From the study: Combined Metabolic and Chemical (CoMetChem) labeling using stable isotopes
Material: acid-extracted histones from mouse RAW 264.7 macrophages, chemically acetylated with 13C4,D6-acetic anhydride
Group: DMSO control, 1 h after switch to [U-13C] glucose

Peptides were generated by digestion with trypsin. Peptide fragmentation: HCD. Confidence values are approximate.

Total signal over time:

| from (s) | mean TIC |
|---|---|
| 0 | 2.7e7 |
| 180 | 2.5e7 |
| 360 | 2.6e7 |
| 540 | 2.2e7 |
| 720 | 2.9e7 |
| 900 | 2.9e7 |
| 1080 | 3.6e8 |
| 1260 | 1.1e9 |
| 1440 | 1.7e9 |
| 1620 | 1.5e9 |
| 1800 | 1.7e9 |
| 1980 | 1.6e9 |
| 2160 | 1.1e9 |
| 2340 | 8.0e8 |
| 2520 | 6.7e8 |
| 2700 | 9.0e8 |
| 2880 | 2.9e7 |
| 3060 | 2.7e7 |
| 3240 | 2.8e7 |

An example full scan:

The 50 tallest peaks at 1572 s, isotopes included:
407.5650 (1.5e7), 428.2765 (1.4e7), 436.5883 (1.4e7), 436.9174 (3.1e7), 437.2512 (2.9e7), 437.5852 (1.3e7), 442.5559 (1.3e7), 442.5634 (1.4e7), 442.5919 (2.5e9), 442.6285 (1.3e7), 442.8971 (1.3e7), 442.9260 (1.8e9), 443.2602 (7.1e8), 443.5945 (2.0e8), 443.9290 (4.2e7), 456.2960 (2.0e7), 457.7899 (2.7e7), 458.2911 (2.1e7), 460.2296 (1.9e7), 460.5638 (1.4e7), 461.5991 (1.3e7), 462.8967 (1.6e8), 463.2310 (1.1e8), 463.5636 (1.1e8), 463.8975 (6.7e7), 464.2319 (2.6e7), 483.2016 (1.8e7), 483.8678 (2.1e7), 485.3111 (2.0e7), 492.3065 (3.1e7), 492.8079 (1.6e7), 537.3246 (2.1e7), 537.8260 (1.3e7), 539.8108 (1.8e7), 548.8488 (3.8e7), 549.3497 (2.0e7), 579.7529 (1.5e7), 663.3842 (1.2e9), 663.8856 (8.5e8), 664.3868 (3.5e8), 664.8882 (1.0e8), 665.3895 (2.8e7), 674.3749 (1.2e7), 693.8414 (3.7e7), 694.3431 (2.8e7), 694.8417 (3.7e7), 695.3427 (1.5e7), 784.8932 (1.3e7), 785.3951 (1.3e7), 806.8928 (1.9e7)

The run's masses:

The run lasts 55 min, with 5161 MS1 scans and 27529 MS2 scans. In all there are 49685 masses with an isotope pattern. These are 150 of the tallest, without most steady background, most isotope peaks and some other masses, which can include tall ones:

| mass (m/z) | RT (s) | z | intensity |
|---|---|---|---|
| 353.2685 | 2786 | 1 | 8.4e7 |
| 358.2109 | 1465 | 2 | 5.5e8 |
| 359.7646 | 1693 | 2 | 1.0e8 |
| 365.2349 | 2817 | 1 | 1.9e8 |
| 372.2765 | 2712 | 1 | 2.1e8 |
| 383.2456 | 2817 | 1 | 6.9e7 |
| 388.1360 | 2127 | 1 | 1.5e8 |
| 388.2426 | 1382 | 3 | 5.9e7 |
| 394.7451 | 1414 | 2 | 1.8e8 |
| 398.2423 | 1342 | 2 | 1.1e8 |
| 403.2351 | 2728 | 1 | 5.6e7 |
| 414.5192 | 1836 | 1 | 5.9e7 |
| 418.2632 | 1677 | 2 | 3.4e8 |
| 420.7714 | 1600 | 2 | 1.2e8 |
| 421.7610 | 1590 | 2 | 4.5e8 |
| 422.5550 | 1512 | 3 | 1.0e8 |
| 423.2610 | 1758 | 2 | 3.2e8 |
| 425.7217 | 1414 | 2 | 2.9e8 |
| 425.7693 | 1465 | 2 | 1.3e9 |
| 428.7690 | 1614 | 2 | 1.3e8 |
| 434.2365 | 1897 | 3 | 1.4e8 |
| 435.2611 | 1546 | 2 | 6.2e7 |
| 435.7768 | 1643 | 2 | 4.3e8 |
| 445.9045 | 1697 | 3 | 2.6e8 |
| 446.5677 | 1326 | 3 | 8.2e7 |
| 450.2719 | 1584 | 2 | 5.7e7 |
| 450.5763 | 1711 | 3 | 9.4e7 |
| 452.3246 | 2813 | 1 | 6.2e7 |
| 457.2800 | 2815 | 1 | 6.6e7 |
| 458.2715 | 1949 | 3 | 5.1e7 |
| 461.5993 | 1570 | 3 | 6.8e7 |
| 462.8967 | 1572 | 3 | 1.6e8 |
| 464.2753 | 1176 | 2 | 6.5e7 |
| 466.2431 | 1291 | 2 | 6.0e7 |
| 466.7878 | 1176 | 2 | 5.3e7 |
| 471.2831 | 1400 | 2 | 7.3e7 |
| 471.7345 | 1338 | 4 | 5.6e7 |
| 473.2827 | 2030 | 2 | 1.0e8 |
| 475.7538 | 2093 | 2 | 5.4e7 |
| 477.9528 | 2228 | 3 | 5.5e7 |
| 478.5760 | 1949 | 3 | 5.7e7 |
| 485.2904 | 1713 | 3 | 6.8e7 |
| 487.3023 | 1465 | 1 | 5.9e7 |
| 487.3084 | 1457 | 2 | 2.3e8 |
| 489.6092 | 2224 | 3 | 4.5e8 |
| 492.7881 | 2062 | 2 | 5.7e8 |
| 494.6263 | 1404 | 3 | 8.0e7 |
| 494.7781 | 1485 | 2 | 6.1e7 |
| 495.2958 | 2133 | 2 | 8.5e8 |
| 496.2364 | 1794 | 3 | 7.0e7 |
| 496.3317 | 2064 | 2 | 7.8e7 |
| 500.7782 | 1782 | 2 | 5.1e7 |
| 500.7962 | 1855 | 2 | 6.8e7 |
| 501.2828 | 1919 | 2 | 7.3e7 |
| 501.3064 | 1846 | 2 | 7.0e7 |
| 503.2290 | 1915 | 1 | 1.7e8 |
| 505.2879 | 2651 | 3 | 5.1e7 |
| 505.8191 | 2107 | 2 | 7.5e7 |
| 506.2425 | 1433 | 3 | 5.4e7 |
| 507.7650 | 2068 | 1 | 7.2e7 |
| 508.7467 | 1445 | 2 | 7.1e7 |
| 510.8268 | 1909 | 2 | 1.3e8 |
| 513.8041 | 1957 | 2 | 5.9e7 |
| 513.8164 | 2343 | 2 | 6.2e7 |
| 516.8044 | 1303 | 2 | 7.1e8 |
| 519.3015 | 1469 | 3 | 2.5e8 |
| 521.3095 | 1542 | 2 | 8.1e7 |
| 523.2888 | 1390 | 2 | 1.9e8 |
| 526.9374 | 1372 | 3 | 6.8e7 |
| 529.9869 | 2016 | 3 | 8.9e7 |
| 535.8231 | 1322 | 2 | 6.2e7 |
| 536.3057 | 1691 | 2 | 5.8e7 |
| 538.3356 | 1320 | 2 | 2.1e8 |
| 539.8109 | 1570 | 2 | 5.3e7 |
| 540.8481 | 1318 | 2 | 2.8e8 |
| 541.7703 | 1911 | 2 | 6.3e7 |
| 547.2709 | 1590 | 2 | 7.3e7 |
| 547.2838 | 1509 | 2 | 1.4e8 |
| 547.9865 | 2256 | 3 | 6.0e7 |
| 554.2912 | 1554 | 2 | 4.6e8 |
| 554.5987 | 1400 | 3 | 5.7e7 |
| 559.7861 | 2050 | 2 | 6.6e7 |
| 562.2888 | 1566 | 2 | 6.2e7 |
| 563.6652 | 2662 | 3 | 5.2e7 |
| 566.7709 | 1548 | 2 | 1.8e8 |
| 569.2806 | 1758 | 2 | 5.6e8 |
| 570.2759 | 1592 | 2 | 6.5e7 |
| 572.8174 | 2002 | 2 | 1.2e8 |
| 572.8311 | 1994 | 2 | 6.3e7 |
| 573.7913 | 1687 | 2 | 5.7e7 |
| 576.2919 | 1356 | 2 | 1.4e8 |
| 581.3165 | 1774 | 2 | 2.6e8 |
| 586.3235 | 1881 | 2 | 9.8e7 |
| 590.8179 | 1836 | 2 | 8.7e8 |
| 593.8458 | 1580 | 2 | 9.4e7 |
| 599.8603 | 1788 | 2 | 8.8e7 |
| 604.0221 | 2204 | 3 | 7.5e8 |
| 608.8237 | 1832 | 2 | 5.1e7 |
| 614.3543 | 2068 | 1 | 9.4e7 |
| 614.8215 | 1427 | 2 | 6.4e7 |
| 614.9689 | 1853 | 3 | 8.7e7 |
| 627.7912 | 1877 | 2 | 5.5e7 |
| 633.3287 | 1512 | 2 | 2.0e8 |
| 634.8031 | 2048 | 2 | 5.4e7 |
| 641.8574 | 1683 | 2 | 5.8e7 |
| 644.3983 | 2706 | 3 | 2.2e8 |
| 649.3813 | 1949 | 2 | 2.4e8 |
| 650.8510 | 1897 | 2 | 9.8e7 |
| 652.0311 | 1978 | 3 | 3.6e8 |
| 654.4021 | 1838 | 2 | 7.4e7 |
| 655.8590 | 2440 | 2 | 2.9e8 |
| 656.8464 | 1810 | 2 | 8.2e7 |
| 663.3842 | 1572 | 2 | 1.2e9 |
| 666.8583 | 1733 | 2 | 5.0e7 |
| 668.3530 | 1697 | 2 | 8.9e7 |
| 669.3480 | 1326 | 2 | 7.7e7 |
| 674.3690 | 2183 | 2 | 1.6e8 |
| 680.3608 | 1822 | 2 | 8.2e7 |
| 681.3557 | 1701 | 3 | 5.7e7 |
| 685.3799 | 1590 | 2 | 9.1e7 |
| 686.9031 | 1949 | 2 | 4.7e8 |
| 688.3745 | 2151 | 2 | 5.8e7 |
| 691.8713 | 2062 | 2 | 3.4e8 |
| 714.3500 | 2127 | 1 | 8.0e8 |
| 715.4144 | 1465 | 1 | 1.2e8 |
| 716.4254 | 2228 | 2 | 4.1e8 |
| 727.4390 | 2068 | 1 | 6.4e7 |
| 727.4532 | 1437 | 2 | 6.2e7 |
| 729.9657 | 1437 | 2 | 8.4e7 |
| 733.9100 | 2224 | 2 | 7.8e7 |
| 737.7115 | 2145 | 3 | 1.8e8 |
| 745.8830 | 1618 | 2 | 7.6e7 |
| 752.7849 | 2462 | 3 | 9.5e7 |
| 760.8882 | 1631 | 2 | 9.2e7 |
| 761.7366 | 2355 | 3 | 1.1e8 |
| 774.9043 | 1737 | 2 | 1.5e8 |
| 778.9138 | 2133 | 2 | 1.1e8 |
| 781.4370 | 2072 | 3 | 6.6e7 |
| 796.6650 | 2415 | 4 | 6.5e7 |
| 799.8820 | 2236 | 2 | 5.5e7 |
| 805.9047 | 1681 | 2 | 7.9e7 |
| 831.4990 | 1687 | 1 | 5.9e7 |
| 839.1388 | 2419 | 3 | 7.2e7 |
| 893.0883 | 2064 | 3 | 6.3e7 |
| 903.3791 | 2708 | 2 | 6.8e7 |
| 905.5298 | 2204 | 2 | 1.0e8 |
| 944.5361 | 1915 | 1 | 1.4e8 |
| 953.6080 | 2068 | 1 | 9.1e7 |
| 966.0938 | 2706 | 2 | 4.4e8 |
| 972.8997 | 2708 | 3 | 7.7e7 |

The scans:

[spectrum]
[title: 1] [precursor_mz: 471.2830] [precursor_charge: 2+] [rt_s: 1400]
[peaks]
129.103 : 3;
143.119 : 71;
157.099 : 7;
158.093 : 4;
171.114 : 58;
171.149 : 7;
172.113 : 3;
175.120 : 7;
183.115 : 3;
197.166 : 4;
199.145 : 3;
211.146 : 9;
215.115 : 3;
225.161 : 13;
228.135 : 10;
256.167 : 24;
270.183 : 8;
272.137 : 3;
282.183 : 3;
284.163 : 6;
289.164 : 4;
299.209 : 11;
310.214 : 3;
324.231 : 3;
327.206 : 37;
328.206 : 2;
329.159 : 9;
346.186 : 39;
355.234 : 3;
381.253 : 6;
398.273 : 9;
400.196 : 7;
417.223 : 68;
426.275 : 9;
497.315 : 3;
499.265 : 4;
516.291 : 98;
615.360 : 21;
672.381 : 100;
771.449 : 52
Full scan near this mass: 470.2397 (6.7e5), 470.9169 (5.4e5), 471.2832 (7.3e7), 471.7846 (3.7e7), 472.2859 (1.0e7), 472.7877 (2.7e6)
Annotated peaks: 129.103 is int VG-CO | 143.119 is a2 | 157.099 is int VG | 158.093 is y1-NH3 | 171.114 is b2 | 171.149 is int VV-CO | 175.120 is y1 | 199.145 is int VV | 215.115 is y2-NH3 | 228.135 is int VAG | 256.167 is int VVG | 270.183 is b3 | 272.137 is y3-NH3 | 289.164 is y3 | 299.209 is a4 | 327.206 is b4 | 329.159 is y4-NH3 | 346.186 is y4 | 355.234 is int VVGV | 400.196 is y5-NH3 | 417.223 is y5 | 426.275 is b5 | 499.265 is y6-NH3 | 516.291 is y6 | 615.360 is y7 | 672.381 is y8 | 771.449 is y9
Peptide: AVVGVVAGGGR - almost certain
From: Large ribosomal subunit protein uL2 (Rpl8, P62918)

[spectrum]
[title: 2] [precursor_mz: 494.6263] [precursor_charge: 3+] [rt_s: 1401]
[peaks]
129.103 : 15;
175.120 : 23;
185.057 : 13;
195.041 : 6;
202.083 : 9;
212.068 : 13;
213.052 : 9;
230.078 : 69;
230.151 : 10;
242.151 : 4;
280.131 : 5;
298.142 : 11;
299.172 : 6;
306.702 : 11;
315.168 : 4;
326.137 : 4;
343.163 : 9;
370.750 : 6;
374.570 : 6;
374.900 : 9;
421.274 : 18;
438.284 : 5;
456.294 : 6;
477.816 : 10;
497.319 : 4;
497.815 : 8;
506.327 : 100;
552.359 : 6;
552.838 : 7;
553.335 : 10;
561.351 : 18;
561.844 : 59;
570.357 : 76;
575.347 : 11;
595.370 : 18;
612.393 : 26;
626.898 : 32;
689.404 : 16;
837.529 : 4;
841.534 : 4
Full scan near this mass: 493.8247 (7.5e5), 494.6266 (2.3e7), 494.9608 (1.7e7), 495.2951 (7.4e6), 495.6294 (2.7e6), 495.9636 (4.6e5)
Annotated peaks: 175.120 is y1 | 202.083 is a2 | 212.068 is b2-H2O | 213.052 is b2-NH3 | 230.078 is b2 | 230.151 is int TK | 242.151 is int IQ | 299.172 is int IQG | 306.702 is y5^2 | 315.168 is a3 | 326.137 is b3-NH3 | 343.163 is b3 | 370.750 is y6^2 | 421.274 is y7^2 | 438.284 is int PAIR | 477.816 is y8^2 | 497.319 is y9-H2O^2 | 497.815 is y9-NH3^2 | 506.327 is y9^2 | 561.351 is y10-H2O^2 | 561.844 is y10-NH3^2 | 570.357 is y10^2 | 595.370 is y5-NH3 | 612.393 is y5 | 626.898 is y11^2 | 841.534 is y7
Peptide: DNIQGITKPAIRR - almost certain
From: Histone H4 (H4c1, P62806)

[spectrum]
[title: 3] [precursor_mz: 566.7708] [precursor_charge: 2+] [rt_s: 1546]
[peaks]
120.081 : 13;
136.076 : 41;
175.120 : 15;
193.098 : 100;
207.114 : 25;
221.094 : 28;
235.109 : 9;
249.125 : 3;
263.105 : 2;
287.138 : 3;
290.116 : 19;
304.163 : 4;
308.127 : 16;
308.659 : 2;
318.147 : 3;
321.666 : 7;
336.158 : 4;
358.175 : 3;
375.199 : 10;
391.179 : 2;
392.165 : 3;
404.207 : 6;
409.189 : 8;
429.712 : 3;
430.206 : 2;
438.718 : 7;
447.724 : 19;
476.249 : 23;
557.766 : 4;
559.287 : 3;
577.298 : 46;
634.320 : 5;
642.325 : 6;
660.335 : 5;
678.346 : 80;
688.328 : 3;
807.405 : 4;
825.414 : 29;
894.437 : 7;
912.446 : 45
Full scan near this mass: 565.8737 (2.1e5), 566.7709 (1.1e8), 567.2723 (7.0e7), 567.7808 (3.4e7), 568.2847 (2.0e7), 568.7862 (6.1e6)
Annotated peaks: 120.081 is F immonium | 136.076 is Y immonium | 175.120 is y1 | 193.098 is a2 | 207.114 is int SF-CO | 221.094 is b2 | 235.109 is int SF | 249.125 is int FT | 287.138 is y2-NH3 | 290.116 is b3-H2O | 304.163 is y2 | 308.127 is b3 | 318.147 is int SFT-H2O | 336.158 is int SFT | 358.175 is y3-NH3 | 375.199 is y3 | 404.207 is y7-H2O^2 | 447.724 is y8-H2O^2 | 476.249 is y4 | 557.766 is prec-H2O^2 | 559.287 is y5-H2O | 577.298 is y5 | 660.335 is y6-H2O | 678.346 is y6 | 807.405 is y7-H2O | 825.414 is y7 | 894.437 is y8-H2O | 912.446 is y8
Peptide: GYSFTTTAER - almost certain
From: Actin, cytoplasmic 2 (Actg1, P63260) (or a close relative)

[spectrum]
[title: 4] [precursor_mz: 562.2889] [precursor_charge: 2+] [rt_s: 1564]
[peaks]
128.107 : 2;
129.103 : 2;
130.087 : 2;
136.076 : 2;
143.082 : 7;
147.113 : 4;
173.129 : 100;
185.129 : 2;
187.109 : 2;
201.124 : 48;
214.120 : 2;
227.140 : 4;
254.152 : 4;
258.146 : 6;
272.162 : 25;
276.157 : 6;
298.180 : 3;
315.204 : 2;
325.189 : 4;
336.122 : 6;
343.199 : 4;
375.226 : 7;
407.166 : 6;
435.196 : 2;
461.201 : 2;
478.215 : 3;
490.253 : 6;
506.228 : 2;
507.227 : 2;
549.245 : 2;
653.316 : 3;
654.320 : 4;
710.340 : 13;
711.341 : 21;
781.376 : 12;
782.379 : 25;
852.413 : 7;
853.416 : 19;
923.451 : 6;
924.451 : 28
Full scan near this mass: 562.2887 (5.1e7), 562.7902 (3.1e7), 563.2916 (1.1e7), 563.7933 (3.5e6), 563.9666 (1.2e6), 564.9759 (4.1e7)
Annotated peaks: 129.103 is y1-H2O | 130.087 is y1-NH3 | 136.076 is Y immonium | 143.082 is int AA | 147.113 is y1 | 173.129 is a2 | 185.129 is int LA | 201.124 is b2 | 214.120 is int AAA | 254.152 is b3-H2O | 258.146 is y2-H2O | 272.162 is b3 | 276.157 is y2 | 315.204 is a4 | 325.189 is b4-H2O | 336.122 is int GYD | 343.199 is b4 | 375.226 is y3 | 490.253 is y4 | 653.316 is y5 | 710.340 is y6 | 781.376 is y7 | 852.413 is y8 | 923.451 is y9
Peptide: SLAAAGYDVEK - almost certain
From: Histone H1.1 (H1-1, P43275)

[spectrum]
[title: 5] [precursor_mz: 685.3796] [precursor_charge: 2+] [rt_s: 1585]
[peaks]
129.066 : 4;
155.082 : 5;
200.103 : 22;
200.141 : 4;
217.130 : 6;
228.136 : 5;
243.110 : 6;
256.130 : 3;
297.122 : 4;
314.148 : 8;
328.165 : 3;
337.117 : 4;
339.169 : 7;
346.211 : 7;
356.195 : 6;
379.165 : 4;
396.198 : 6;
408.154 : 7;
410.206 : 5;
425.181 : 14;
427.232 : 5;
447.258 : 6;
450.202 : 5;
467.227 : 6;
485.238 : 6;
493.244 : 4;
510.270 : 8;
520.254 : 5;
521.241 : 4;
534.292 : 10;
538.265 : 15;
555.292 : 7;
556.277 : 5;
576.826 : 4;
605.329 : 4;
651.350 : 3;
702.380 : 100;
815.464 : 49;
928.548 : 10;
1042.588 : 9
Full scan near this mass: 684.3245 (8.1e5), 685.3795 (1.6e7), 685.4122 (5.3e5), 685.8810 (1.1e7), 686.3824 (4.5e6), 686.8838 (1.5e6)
Annotated peaks: 129.066 is b2 | 200.103 is b3 | 200.141 is y2-H2O | 228.136 is int NI | 243.110 is int QN | 256.130 is int PAS | 314.148 is int AQN | 328.165 is b4 | 346.211 is y4 | 356.195 is int QNI | 425.181 is b5-NH3 | 427.232 is int AQNI | 447.258 is y5 | 485.238 is int PASTGA | 534.292 is y6 | 538.265 is b6-NH3 | 555.292 is b6 | 576.826 is y12-H2O^2 | 605.329 is y7 | 651.350 is b7-NH3 | 702.380 is y8 | 815.464 is y9 | 928.548 is y10 | 1042.588 is y11
Peptide: GAAQNIIPASTGAAK - almost certain
From: Glyceraldehyde-3-phosphate dehydrogenase (Gapdh, P16858)

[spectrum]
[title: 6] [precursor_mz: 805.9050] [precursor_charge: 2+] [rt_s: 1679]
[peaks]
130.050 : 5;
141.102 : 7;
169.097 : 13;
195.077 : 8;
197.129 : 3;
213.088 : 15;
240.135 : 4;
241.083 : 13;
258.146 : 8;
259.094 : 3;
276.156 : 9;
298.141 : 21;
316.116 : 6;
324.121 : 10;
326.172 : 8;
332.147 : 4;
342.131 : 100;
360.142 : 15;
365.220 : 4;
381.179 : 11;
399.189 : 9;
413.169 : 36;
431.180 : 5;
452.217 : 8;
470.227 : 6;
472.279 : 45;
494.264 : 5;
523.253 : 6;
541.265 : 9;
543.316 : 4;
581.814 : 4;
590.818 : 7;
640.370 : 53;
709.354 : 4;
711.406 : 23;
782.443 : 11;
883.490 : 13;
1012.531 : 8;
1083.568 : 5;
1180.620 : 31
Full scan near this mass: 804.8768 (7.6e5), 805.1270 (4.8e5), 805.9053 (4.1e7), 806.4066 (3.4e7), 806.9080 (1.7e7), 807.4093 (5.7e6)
Annotated peaks: 130.050 is b1 | 141.102 is int AP-CO | 169.097 is int AP | 197.129 is int PV | 240.135 is int APA | 241.083 is b2-H2O | 258.146 is y2-H2O | 259.094 is b2 | 276.156 is y2 | 298.141 is int PAE | 326.172 is int PVE | 332.147 is a3 | 342.131 is b3-H2O | 360.142 is b3 | 365.220 is int PAPV | 399.189 is int ETAP | 413.169 is b4-H2O | 431.180 is b4 | 470.227 is int PAETA | 472.279 is y4 | 494.264 is int PAPVE | 541.265 is int PAETAA | 543.316 is y5 | 581.814 is y12-H2O^2 | 590.818 is y12^2 | 640.370 is y6 | 711.406 is y7 | 782.443 is y8 | 883.490 is y9 | 1012.531 is y10 | 1083.568 is y11 | 1180.620 is y12
Peptide: [Acetyl]-SETAPAETAAPAPVEK - almost certain
From: Histone H1.5 (H1-5, P43276)

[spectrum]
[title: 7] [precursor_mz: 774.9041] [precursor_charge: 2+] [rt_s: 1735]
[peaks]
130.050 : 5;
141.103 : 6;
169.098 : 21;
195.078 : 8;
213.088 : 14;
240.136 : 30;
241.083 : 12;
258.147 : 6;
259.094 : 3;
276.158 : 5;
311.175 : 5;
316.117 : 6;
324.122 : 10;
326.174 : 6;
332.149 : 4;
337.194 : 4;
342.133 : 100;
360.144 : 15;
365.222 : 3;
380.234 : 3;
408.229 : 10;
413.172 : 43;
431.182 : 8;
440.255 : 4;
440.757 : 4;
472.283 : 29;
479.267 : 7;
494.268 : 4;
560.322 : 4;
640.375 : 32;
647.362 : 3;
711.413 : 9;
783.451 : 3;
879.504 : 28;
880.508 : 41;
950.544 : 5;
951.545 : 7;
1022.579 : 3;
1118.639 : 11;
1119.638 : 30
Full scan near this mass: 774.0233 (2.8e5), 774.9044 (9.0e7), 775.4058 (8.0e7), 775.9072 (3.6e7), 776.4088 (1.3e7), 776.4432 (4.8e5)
Annotated peaks: 130.050 is b1 | 141.103 is int AP-CO | 169.098 is int AP | 240.136 is int APA | 241.083 is b2-H2O | 258.147 is y2-H2O | 259.094 is b2 | 276.158 is y2 | 311.175 is int APAA | 326.174 is int PVE | 332.149 is a3 | 337.194 is int PAAP | 342.133 is b3-H2O | 360.144 is b3 | 365.222 is int PAPV | 408.229 is int PAAPA | 413.172 is b4-H2O | 431.182 is b4 | 440.255 is y9^2 | 472.283 is y4 | 479.267 is int PAAPAA | 494.268 is int PAPVE | 640.375 is y6 | 711.413 is y7 | 879.504 is y9 | 950.544 is y10 | 1118.639 is y12
Peptide: [Acetyl]-SETAPAAPAAPAPVEK - almost certain
From: Histone H1.3 (H1-3, P43277)

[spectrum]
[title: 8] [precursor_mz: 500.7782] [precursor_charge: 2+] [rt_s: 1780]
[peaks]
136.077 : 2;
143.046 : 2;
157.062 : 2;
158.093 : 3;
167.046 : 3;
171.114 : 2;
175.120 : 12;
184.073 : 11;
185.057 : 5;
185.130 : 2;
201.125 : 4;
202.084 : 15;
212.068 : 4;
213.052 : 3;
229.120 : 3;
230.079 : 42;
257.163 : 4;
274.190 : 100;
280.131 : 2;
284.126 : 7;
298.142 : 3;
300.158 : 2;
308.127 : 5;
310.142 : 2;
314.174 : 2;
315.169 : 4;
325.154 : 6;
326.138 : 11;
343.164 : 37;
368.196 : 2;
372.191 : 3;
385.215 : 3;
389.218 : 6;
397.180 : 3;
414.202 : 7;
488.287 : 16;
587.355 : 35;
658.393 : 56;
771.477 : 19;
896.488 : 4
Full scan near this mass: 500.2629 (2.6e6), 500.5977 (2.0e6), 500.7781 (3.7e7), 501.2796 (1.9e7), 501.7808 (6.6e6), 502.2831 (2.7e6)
Annotated peaks: 158.093 is y1-NH3 | 171.114 is int AV | 175.120 is y1 | 185.130 is int LA | 201.125 is int DL-CO | 202.084 is a2 | 212.068 is b2-H2O | 213.052 is b2-NH3 | 229.120 is int DL | 230.079 is b2 | 257.163 is y2-NH3 | 274.190 is y2 | 300.158 is int DLA | 314.174 is int VVD | 315.169 is a3 | 325.154 is b3-H2O | 326.138 is b3-NH3 | 343.164 is b3 | 372.191 is y3-NH3 | 389.218 is y3 | 414.202 is b4 | 488.287 is y4 | 587.355 is y5 | 658.393 is y6 | 771.477 is y7
Peptide: NDLAVVDVR - almost certain
From: Nucleolin (Ncl, P09405)

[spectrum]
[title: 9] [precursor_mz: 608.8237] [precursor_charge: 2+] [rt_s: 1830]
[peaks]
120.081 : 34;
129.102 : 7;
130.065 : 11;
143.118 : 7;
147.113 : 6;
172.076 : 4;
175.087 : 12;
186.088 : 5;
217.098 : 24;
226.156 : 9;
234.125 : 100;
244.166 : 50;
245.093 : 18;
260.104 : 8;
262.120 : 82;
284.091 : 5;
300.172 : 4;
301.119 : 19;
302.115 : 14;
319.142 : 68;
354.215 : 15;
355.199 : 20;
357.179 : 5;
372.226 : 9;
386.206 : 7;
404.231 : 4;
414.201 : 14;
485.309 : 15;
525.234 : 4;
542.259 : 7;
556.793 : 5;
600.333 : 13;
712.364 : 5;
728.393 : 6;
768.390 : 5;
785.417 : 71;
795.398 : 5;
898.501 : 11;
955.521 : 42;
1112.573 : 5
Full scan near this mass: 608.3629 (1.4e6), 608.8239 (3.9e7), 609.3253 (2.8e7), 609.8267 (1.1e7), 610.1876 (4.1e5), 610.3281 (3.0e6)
Annotated peaks: 120.081 is F immonium | 129.102 is y1-H2O | 147.113 is y1 | 186.088 is int GQ | 226.156 is y2-H2O | 234.125 is a2 | 244.166 is y2 | 245.093 is b2-NH3 | 262.120 is b2 | 302.115 is b3-NH3 | 319.142 is b3 | 354.215 is y3-H2O | 355.199 is y3-NH3 | 357.179 is int QDI | 372.226 is y3 | 414.201 is int IGQD | 485.309 is y4 | 600.333 is y5 | 728.393 is y6 | 768.390 is y7-NH3 | 785.417 is y7 | 898.501 is y8 | 955.521 is y9
Peptide: NFGIGQDIQPK - almost certain
From: Large ribosomal subunit protein eL8 (Rpl7a, P12970)

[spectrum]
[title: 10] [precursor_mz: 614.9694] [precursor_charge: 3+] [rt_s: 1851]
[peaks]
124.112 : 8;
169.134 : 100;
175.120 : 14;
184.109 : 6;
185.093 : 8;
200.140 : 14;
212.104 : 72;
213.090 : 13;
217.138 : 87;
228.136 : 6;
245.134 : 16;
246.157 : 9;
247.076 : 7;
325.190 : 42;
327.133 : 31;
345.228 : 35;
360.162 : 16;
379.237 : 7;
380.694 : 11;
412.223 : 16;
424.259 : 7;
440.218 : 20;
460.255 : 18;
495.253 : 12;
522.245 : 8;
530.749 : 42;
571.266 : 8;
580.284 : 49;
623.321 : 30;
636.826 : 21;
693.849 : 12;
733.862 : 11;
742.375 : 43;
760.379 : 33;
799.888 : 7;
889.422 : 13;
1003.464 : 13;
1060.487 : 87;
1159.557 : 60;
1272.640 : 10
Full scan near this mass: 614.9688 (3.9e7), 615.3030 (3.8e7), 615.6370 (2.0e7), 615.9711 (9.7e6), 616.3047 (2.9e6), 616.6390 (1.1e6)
Annotated peaks: 175.120 is y1 | 184.109 is int PN-CO | 185.093 is int DP-CO | 200.140 is int NI-CO | 212.104 is int PN | 213.090 is int DP | 217.138 is a2 | 228.136 is int NI | 245.134 is b2 | 246.157 is y2 | 247.076 is int MD | 325.190 is int PNI | 327.133 is int DPN | 345.228 is y3 | 360.162 is b3 | 380.694 is y6^2 | 424.259 is int PNIV | 440.218 is int DPNI | 460.255 is y4 | 495.253 is y13^3 | 530.749 is y9^2 | 580.284 is y10^2 | 623.321 is y5 | 636.826 is y11^2 | 693.849 is y12^2 | 733.862 is y13-NH3^2 | 742.375 is y13^2 | 760.379 is y6 | 799.888 is y14^2 | 889.422 is y7 | 1003.464 is y8 | 1060.487 is y9 | 1159.557 is y10 | 1272.640 is y11
Peptide: IMDPNIVGNEHYDVAR - almost certain
From: ATP synthase F(1) complex catalytic subunit beta, mitochondrial (Atp5f1b, P56480)

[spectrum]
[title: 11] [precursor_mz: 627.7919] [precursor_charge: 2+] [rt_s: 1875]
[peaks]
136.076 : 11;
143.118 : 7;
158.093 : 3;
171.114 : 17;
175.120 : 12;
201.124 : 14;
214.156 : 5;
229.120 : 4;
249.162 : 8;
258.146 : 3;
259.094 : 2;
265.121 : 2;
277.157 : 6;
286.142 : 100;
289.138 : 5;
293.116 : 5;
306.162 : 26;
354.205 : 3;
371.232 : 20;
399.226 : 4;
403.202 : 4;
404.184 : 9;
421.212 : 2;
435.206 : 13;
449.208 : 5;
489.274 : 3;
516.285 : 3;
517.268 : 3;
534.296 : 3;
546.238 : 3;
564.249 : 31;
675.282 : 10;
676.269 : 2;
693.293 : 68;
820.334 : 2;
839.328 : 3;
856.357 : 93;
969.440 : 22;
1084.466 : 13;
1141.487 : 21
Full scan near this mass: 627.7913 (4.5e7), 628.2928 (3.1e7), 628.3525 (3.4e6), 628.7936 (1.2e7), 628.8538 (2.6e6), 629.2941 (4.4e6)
Annotated peaks: 136.076 is Y immonium | 143.118 is a2 | 158.093 is y1-NH3 | 171.114 is b2 | 175.120 is y1 | 201.124 is int DL-CO | 229.120 is int DL | 249.162 is int LY-CO | 258.146 is a3 | 259.094 is int EE | 265.121 is int YE-CO | 277.157 is int LY | 286.142 is b3 | 289.138 is y2-NH3 | 293.116 is int YE | 306.162 is y2 | 371.232 is a4 | 399.226 is b4 | 435.206 is y3 | 449.208 is int GDLY | 546.238 is y4-H2O | 564.249 is y4 | 675.282 is y5-H2O | 676.269 is y5-NH3 | 693.293 is y5 | 839.328 is y6-NH3 | 856.357 is y6 | 969.440 is y7 | 1084.466 is y8 | 1141.487 is y9
Peptide: LGDLYEEEMR - almost certain
From: Vimentin (Vim, P20152)

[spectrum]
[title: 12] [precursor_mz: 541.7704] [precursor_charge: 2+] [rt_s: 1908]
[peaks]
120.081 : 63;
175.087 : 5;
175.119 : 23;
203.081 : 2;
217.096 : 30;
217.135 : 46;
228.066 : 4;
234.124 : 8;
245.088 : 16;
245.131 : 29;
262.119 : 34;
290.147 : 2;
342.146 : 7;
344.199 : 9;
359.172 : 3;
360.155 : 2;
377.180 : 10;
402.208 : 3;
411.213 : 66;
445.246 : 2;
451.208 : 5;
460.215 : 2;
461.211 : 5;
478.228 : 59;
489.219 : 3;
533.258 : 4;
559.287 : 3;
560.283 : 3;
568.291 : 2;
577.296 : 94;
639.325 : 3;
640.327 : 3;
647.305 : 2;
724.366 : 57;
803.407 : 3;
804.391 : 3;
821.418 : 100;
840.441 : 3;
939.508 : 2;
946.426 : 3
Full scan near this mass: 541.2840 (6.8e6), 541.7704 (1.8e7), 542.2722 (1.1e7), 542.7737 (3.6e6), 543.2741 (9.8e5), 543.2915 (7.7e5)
Annotated peaks: 120.081 is F immonium | 175.119 is y1 | 217.135 is int PF-CO | 234.124 is a2 | 245.131 is int PF | 262.119 is b2 | 290.147 is y2 | 342.146 is b3-NH3 | 344.199 is int PFV | 359.172 is b3 | 360.155 is y3-NH3 | 377.180 is y3 | 402.208 is y7-H2O^2 | 411.213 is y7^2 | 445.246 is int PFVT | 460.215 is y4-H2O | 478.228 is y4 | 489.219 is b4-NH3 | 533.258 is prec-NH3^2 | 559.287 is y5-H2O | 577.296 is y5 | 647.305 is int PFVTSD | 724.366 is y6 | 803.407 is y7-H2O | 804.391 is y7-NH3 | 821.418 is y7
Peptide: FNPFVTSDR - almost certain
From: Large ribosomal subunit protein uL24 (Rpl26, P61255)

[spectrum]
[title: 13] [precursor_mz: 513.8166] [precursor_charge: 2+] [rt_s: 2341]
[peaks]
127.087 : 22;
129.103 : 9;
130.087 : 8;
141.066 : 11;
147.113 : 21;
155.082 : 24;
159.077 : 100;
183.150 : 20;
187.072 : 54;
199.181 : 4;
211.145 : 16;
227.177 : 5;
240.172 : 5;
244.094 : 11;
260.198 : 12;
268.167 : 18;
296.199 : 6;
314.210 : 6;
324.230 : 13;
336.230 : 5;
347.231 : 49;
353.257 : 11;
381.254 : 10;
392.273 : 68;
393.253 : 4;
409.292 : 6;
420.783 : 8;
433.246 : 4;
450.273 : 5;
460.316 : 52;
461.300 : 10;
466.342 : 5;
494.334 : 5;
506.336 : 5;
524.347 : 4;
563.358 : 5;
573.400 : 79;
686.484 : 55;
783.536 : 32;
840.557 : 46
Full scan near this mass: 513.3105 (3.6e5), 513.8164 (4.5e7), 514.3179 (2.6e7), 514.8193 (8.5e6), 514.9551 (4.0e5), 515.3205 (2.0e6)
Annotated peaks: 127.087 is int GP-CO | 129.103 is y1-H2O | 130.087 is y1-NH3 | 147.113 is y1 | 155.082 is int GP | 159.077 is a2 | 183.150 is int PL-CO | 187.072 is b2 | 199.181 is int LL-CO | 211.145 is int PL | 227.177 is int LL | 244.094 is b3 | 260.198 is y2 | 268.167 is int GPL | 296.199 is int LIS-H2O | 314.210 is int LIS | 324.230 is int PLL | 347.231 is y3 | 381.254 is int GPLL | 392.273 is y7^2 | 420.783 is y8^2 | 460.316 is y4 | 524.347 is int PLLIS | 573.400 is y5 | 686.484 is y6 | 783.536 is y7 | 840.557 is y8
Peptide: DAGPLLISLK - almost certain
From: Coronin-1A (Coro1a, O89053)

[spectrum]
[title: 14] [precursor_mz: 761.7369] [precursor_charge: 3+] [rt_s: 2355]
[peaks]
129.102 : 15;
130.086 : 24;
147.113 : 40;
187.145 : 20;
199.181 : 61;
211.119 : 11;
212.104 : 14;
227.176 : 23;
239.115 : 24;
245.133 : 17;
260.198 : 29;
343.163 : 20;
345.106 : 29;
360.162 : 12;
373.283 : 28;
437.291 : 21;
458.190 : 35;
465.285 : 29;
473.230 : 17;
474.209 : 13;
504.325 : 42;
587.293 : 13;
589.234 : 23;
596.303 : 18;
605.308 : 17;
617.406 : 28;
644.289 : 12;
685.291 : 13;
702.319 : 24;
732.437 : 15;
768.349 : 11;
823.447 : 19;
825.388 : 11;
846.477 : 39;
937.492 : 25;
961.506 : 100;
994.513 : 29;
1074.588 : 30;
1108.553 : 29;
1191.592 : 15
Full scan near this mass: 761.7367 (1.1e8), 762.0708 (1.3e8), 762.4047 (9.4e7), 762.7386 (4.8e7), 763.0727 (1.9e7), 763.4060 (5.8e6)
Annotated peaks: 129.102 is y1-H2O | 130.086 is y1-NH3 | 147.113 is y1 | 187.145 is y3^2 | 199.181 is a2 | 211.119 is int TH-CO | 212.104 is int PN | 227.176 is b2 | 239.115 is int TH | 245.133 is int IM | 260.198 is y2 | 343.163 is int LDN | 345.106 is int DND | 360.162 is int DIM | 373.283 is y3 | 437.291 is a4 | 458.190 is int LDND | 465.285 is b4 | 504.325 is y4 | 596.303 is b11-H2O^2 | 605.308 is b11^2 | 617.406 is y5 | 732.437 is y6 | 823.447 is b7 | 825.388 is b15-NH3^2 | 846.477 is y7 | 937.492 is b8 | 961.506 is y8 | 994.513 is b9 | 1074.588 is y9 | 1108.553 is b10 | 1191.592 is b11-H2O
Peptide: IITHPNFNGNTLDNDIMLIK - almost certain
From: Trypsin (P00761, Sus scrofa), a common contaminant

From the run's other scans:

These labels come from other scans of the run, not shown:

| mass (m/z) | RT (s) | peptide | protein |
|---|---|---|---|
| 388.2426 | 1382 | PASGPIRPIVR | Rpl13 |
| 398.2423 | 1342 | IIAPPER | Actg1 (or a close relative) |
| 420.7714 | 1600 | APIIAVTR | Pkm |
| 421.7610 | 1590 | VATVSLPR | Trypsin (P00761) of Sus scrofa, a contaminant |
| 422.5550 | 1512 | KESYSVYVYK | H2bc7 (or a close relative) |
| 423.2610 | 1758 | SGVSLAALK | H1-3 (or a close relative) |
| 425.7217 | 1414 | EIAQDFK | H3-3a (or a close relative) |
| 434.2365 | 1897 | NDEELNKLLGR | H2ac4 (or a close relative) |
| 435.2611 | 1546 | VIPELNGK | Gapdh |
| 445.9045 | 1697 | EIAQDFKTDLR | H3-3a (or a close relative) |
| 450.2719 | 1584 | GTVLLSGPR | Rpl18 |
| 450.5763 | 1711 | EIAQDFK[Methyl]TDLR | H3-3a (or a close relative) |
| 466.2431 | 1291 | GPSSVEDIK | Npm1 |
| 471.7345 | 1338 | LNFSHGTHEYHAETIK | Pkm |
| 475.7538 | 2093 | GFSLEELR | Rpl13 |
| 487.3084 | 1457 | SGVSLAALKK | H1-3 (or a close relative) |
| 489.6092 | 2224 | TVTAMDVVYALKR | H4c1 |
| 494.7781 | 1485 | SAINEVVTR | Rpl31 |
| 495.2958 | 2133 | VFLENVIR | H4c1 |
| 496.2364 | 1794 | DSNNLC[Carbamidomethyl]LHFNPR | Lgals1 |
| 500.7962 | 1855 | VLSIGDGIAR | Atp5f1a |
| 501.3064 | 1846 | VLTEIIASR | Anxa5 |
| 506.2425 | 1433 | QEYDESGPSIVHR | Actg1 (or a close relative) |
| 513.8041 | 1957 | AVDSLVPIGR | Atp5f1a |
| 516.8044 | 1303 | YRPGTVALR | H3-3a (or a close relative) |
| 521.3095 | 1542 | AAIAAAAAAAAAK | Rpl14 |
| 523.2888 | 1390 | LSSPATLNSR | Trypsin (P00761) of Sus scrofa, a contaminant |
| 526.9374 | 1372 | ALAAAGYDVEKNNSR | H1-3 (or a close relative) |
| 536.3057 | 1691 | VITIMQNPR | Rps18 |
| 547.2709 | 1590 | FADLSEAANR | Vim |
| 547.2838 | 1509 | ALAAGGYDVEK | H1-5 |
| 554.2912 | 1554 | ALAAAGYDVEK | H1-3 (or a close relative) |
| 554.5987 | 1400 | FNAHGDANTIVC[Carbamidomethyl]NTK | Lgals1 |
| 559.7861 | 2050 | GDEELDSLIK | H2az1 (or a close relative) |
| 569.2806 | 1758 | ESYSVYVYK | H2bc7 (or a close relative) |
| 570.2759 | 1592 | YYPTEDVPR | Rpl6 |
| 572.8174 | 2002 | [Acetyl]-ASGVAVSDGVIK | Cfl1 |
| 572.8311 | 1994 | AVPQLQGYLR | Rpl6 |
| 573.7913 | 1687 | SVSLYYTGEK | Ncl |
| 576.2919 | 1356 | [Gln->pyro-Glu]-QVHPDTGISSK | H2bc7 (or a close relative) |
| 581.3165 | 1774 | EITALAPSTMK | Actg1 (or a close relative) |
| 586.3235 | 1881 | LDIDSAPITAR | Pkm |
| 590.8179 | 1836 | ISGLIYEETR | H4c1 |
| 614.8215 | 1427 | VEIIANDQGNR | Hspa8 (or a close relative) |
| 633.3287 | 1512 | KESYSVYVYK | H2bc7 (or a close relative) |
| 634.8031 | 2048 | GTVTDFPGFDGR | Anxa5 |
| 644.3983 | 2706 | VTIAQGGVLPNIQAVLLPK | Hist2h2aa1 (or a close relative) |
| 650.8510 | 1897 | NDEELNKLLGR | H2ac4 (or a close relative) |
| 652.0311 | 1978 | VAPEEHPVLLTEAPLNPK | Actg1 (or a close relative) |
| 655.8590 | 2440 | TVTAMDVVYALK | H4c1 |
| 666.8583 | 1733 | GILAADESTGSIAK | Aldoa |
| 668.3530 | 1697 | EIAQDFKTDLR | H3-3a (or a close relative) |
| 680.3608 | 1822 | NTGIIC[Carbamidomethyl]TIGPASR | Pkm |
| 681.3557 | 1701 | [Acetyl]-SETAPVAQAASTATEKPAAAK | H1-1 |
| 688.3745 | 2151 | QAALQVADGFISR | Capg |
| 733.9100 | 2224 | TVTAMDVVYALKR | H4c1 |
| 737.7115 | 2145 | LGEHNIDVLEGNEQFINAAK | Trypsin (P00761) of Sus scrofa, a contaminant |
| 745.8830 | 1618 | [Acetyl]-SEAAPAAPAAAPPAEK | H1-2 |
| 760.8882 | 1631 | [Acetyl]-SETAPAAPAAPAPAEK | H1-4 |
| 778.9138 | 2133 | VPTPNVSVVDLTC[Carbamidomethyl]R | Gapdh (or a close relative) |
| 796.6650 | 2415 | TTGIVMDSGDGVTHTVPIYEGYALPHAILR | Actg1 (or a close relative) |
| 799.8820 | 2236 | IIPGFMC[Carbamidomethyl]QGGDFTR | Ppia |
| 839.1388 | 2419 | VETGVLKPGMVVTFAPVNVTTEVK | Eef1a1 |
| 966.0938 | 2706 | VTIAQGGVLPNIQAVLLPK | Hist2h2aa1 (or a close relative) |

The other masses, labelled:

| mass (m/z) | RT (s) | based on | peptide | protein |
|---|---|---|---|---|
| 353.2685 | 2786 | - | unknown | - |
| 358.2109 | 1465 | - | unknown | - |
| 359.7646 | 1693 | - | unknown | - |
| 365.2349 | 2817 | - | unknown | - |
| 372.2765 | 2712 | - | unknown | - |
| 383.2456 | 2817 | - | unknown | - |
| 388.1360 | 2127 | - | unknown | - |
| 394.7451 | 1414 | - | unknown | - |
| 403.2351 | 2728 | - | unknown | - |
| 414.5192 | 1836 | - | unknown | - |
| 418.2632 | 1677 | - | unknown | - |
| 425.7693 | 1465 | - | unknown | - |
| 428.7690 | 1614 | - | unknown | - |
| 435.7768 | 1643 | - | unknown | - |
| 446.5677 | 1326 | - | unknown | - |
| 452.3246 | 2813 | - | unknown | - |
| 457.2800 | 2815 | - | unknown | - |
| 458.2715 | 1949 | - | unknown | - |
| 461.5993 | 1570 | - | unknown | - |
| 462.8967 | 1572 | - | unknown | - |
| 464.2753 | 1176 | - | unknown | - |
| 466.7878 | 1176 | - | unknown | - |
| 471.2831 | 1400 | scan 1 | AVVGVVAGGGR | Rpl8 |
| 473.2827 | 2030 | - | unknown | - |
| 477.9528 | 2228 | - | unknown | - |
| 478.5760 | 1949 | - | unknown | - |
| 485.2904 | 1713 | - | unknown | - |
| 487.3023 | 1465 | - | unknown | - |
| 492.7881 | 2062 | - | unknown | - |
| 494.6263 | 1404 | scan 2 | DNIQGITKPAIRR | H4c1 |
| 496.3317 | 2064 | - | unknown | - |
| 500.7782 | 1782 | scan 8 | NDLAVVDVR | Ncl |
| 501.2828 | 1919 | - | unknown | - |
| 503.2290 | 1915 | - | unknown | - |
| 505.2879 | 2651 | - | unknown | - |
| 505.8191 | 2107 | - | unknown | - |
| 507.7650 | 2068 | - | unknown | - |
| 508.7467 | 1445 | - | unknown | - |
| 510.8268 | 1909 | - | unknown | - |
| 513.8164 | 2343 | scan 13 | DAGPLLISLK | Coro1a |
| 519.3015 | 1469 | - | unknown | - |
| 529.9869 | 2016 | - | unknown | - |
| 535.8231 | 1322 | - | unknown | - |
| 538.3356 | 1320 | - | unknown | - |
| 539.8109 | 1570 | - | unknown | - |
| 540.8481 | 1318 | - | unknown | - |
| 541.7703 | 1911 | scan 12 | FNPFVTSDR | Rpl26 |
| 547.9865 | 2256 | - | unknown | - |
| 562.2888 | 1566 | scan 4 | SLAAAGYDVEK | H1-1 |
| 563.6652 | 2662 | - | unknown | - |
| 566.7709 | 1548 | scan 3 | GYSFTTTAER | Actg1 (or a close relative) |
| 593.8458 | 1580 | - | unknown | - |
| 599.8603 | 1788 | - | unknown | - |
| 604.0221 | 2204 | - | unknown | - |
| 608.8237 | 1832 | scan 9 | NFGIGQDIQPK | Rpl7a |
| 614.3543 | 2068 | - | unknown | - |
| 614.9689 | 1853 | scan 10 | IMDPNIVGNEHYDVAR | Atp5f1b |
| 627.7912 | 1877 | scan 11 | LGDLYEEEMR | Vim |
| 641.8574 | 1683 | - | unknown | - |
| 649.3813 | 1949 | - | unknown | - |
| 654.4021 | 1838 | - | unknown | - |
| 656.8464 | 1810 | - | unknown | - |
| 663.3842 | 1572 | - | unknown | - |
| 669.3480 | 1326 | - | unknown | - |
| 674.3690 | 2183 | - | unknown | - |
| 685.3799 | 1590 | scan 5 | GAAQNIIPASTGAAK | Gapdh |
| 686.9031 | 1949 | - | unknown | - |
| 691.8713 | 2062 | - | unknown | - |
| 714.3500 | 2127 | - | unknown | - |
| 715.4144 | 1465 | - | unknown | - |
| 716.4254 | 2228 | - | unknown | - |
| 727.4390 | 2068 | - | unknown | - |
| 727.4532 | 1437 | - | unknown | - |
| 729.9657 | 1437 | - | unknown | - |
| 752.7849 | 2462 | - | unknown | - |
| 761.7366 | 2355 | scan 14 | IITHPNFNGNTLDNDIMLIK | Trypsin (P00761) of Sus scrofa, a contaminant |
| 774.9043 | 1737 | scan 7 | [Acetyl]-SETAPAAPAAPAPVEK | H1-3 |
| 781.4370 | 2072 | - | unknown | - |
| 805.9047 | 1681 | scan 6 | [Acetyl]-SETAPAETAAPAPVEK | H1-5 |
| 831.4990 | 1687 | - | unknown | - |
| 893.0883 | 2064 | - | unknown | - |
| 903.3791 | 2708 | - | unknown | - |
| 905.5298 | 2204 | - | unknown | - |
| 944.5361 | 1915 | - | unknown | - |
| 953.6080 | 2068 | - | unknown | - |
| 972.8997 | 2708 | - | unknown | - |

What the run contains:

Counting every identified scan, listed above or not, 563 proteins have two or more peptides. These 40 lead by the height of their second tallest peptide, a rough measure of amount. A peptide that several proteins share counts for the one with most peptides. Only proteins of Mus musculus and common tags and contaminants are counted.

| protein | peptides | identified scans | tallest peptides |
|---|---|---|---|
| Histone H4 (H4c1, P62806) | 23 | 89 | 2.5e9 8.7e8 8.5e8 |
| Histone H3.3 (H3-3a, P84244) (or a close relative) | 15 | 57 | 8.3e8 7.1e8 2.9e8 |
| Histone H2B type 1-F/J/L (H2bc7, P10853) (or a close relative) | 18 | 85 | 4.2e9 5.6e8 3.0e8 |
| Histone H2A type 2-A (Hist2h2aa1, Q6GSS7) (or a close relative) | 14 | 58 | 3.8e9 4.4e8 7.5e7 |
| Actin, cytoplasmic 2 (Actg1, P63260) | 27 | 127 | 4.0e8 3.6e8 2.7e8 |
| Histone H1.3 (H1-3, P43277) | 13 | 48 | 4.6e8 3.2e8 2.5e8 |
| Trypsin (P00761, Sus scrofa), a common contaminant | 5 | 32 | 4.5e8 1.9e8 1.8e8 |
| Elongation factor 1-alpha 1 (Eef1a1, P10126) | 21 | 60 | 2.1e8 1.6e8 9.3e7 |
| Pyruvate kinase PKM (Pkm, P52480) | 35 | 111 | 1.2e8 9.8e7 8.2e7 |
| Histone H1.4 (H1-4, P43274) | 5 | 16 | 1.3e8 9.2e7 1.6e7 |
| Glyceraldehyde-3-phosphate dehydrogenase (Gapdh, P16858) | 25 | 82 | 1.1e8 9.1e7 9.0e7 |
| Histone H1.5 (H1-5, P43276) | 11 | 37 | 1.4e8 8.9e7 7.9e7 |
| Histone H2A.Z (H2az1, P0C0S6) (or a close relative) | 3 | 9 | 7.6e7 6.6e7 1.1e7 |
| Heat shock cognate 71 kDa protein (Hspa8, P63017) | 32 | 106 | 6.6e7 6.4e7 5.6e7 |
| Large ribosomal subunit protein eL6 (Rpl6, P47911) | 14 | 40 | 6.5e7 6.3e7 4.1e7 |
| Vimentin (Vim, P20152) | 41 | 124 | 7.3e7 6.1e7 5.5e7 |
| ATP synthase F(1) complex catalytic subunit beta, mitochondrial (Atp5f1b, P56480) | 20 | 70 | 8.7e7 6.1e7 4.1e7 |
| ATP synthase F(1) complex subunit alpha, mitochondrial (Atp5f1a, Q03265) | 26 | 78 | 6.8e7 5.9e7 4.9e7 |
| Histone H1.1 (H1-1, P43275) | 9 | 28 | 6.2e7 5.7e7 3.2e7 |
| Galectin-1 (Lgals1, P16045) | 8 | 28 | 7.0e7 5.7e7 4.9e7 |
| Annexin A5 (Anxa5, P48036) | 17 | 49 | 7.0e7 5.4e7 3.8e7 |
| Large ribosomal subunit protein eL13 (Rpl13, P47963) | 11 | 35 | 5.9e7 5.4e7 4.4e7 |
| Nucleolin (Ncl, P09405) | 24 | 67 | 5.7e7 5.1e7 4.7e7 |
| Fructose-bisphosphate aldolase A (Aldoa, P05064) | 26 | 75 | 5.7e7 5.0e7 3.6e7 |
| Histone H2A type 1-B (H2ac4, C0HKE1) (or a close relative) | 3 | 16 | 1.4e8 5.0e7 1.1e7 |
| Peroxiredoxin-1 (Prdx1, P35700) | 18 | 51 | 5.2e7 4.8e7 4.0e7 |
| Small ribosomal subunit protein eS4 (Rps4x, P62702) | 18 | 48 | 4.8e7 4.8e7 3.8e7 |
| Coronin-1A (Coro1a, O89053) | 18 | 60 | 6.2e7 4.7e7 3.1e7 |
| Large ribosomal subunit protein eL18 (Rpl18, P35980) | 7 | 19 | 5.7e7 4.3e7 3.9e7 |
| Large ribosomal subunit protein eL14 (Rpl14, Q9CR57) | 6 | 18 | 8.1e7 4.3e7 2.1e7 |
| Large ribosomal subunit protein P2 (Rplp2, P99027) | 8 | 27 | 4.4e7 4.2e7 1.0e7 |
| Endoplasmic reticulum chaperone BiP (Hspa5, P20029) | 34 | 94 | 4.2e7 4.0e7 3.3e7 |
| Large ribosomal subunit protein uL11 (Rpl12, P35979) | 8 | 24 | 5.3e7 4.0e7 2.9e7 |
| Large ribosomal subunit protein eL36 (Rpl36, P47964) | 5 | 14 | 4.2e7 4.0e7 2.6e7 |
| Small ribosomal subunit protein eS1 (Rps3a, P97351) | 17 | 43 | 4.3e7 3.8e7 3.4e7 |
| Cofilin-1 (Cfl1, P18760) | 10 | 35 | 1.2e8 3.8e7 3.2e7 |
| Macrophage-capping protein (Capg, P24452) | 12 | 38 | 5.8e7 3.7e7 3.4e7 |
| Large ribosomal subunit protein uL3 (Rpl3, P27659) | 16 | 42 | 4.6e7 3.6e7 2.4e7 |
| Large ribosomal subunit protein eL24 (Rpl24, Q8BP67) | 5 | 13 | 4.8e7 3.6e7 2.9e7 |
| 60 kDa heat shock protein, mitochondrial (Hspd1, P63038) | 27 | 69 | 3.7e7 3.5e7 2.4e7 |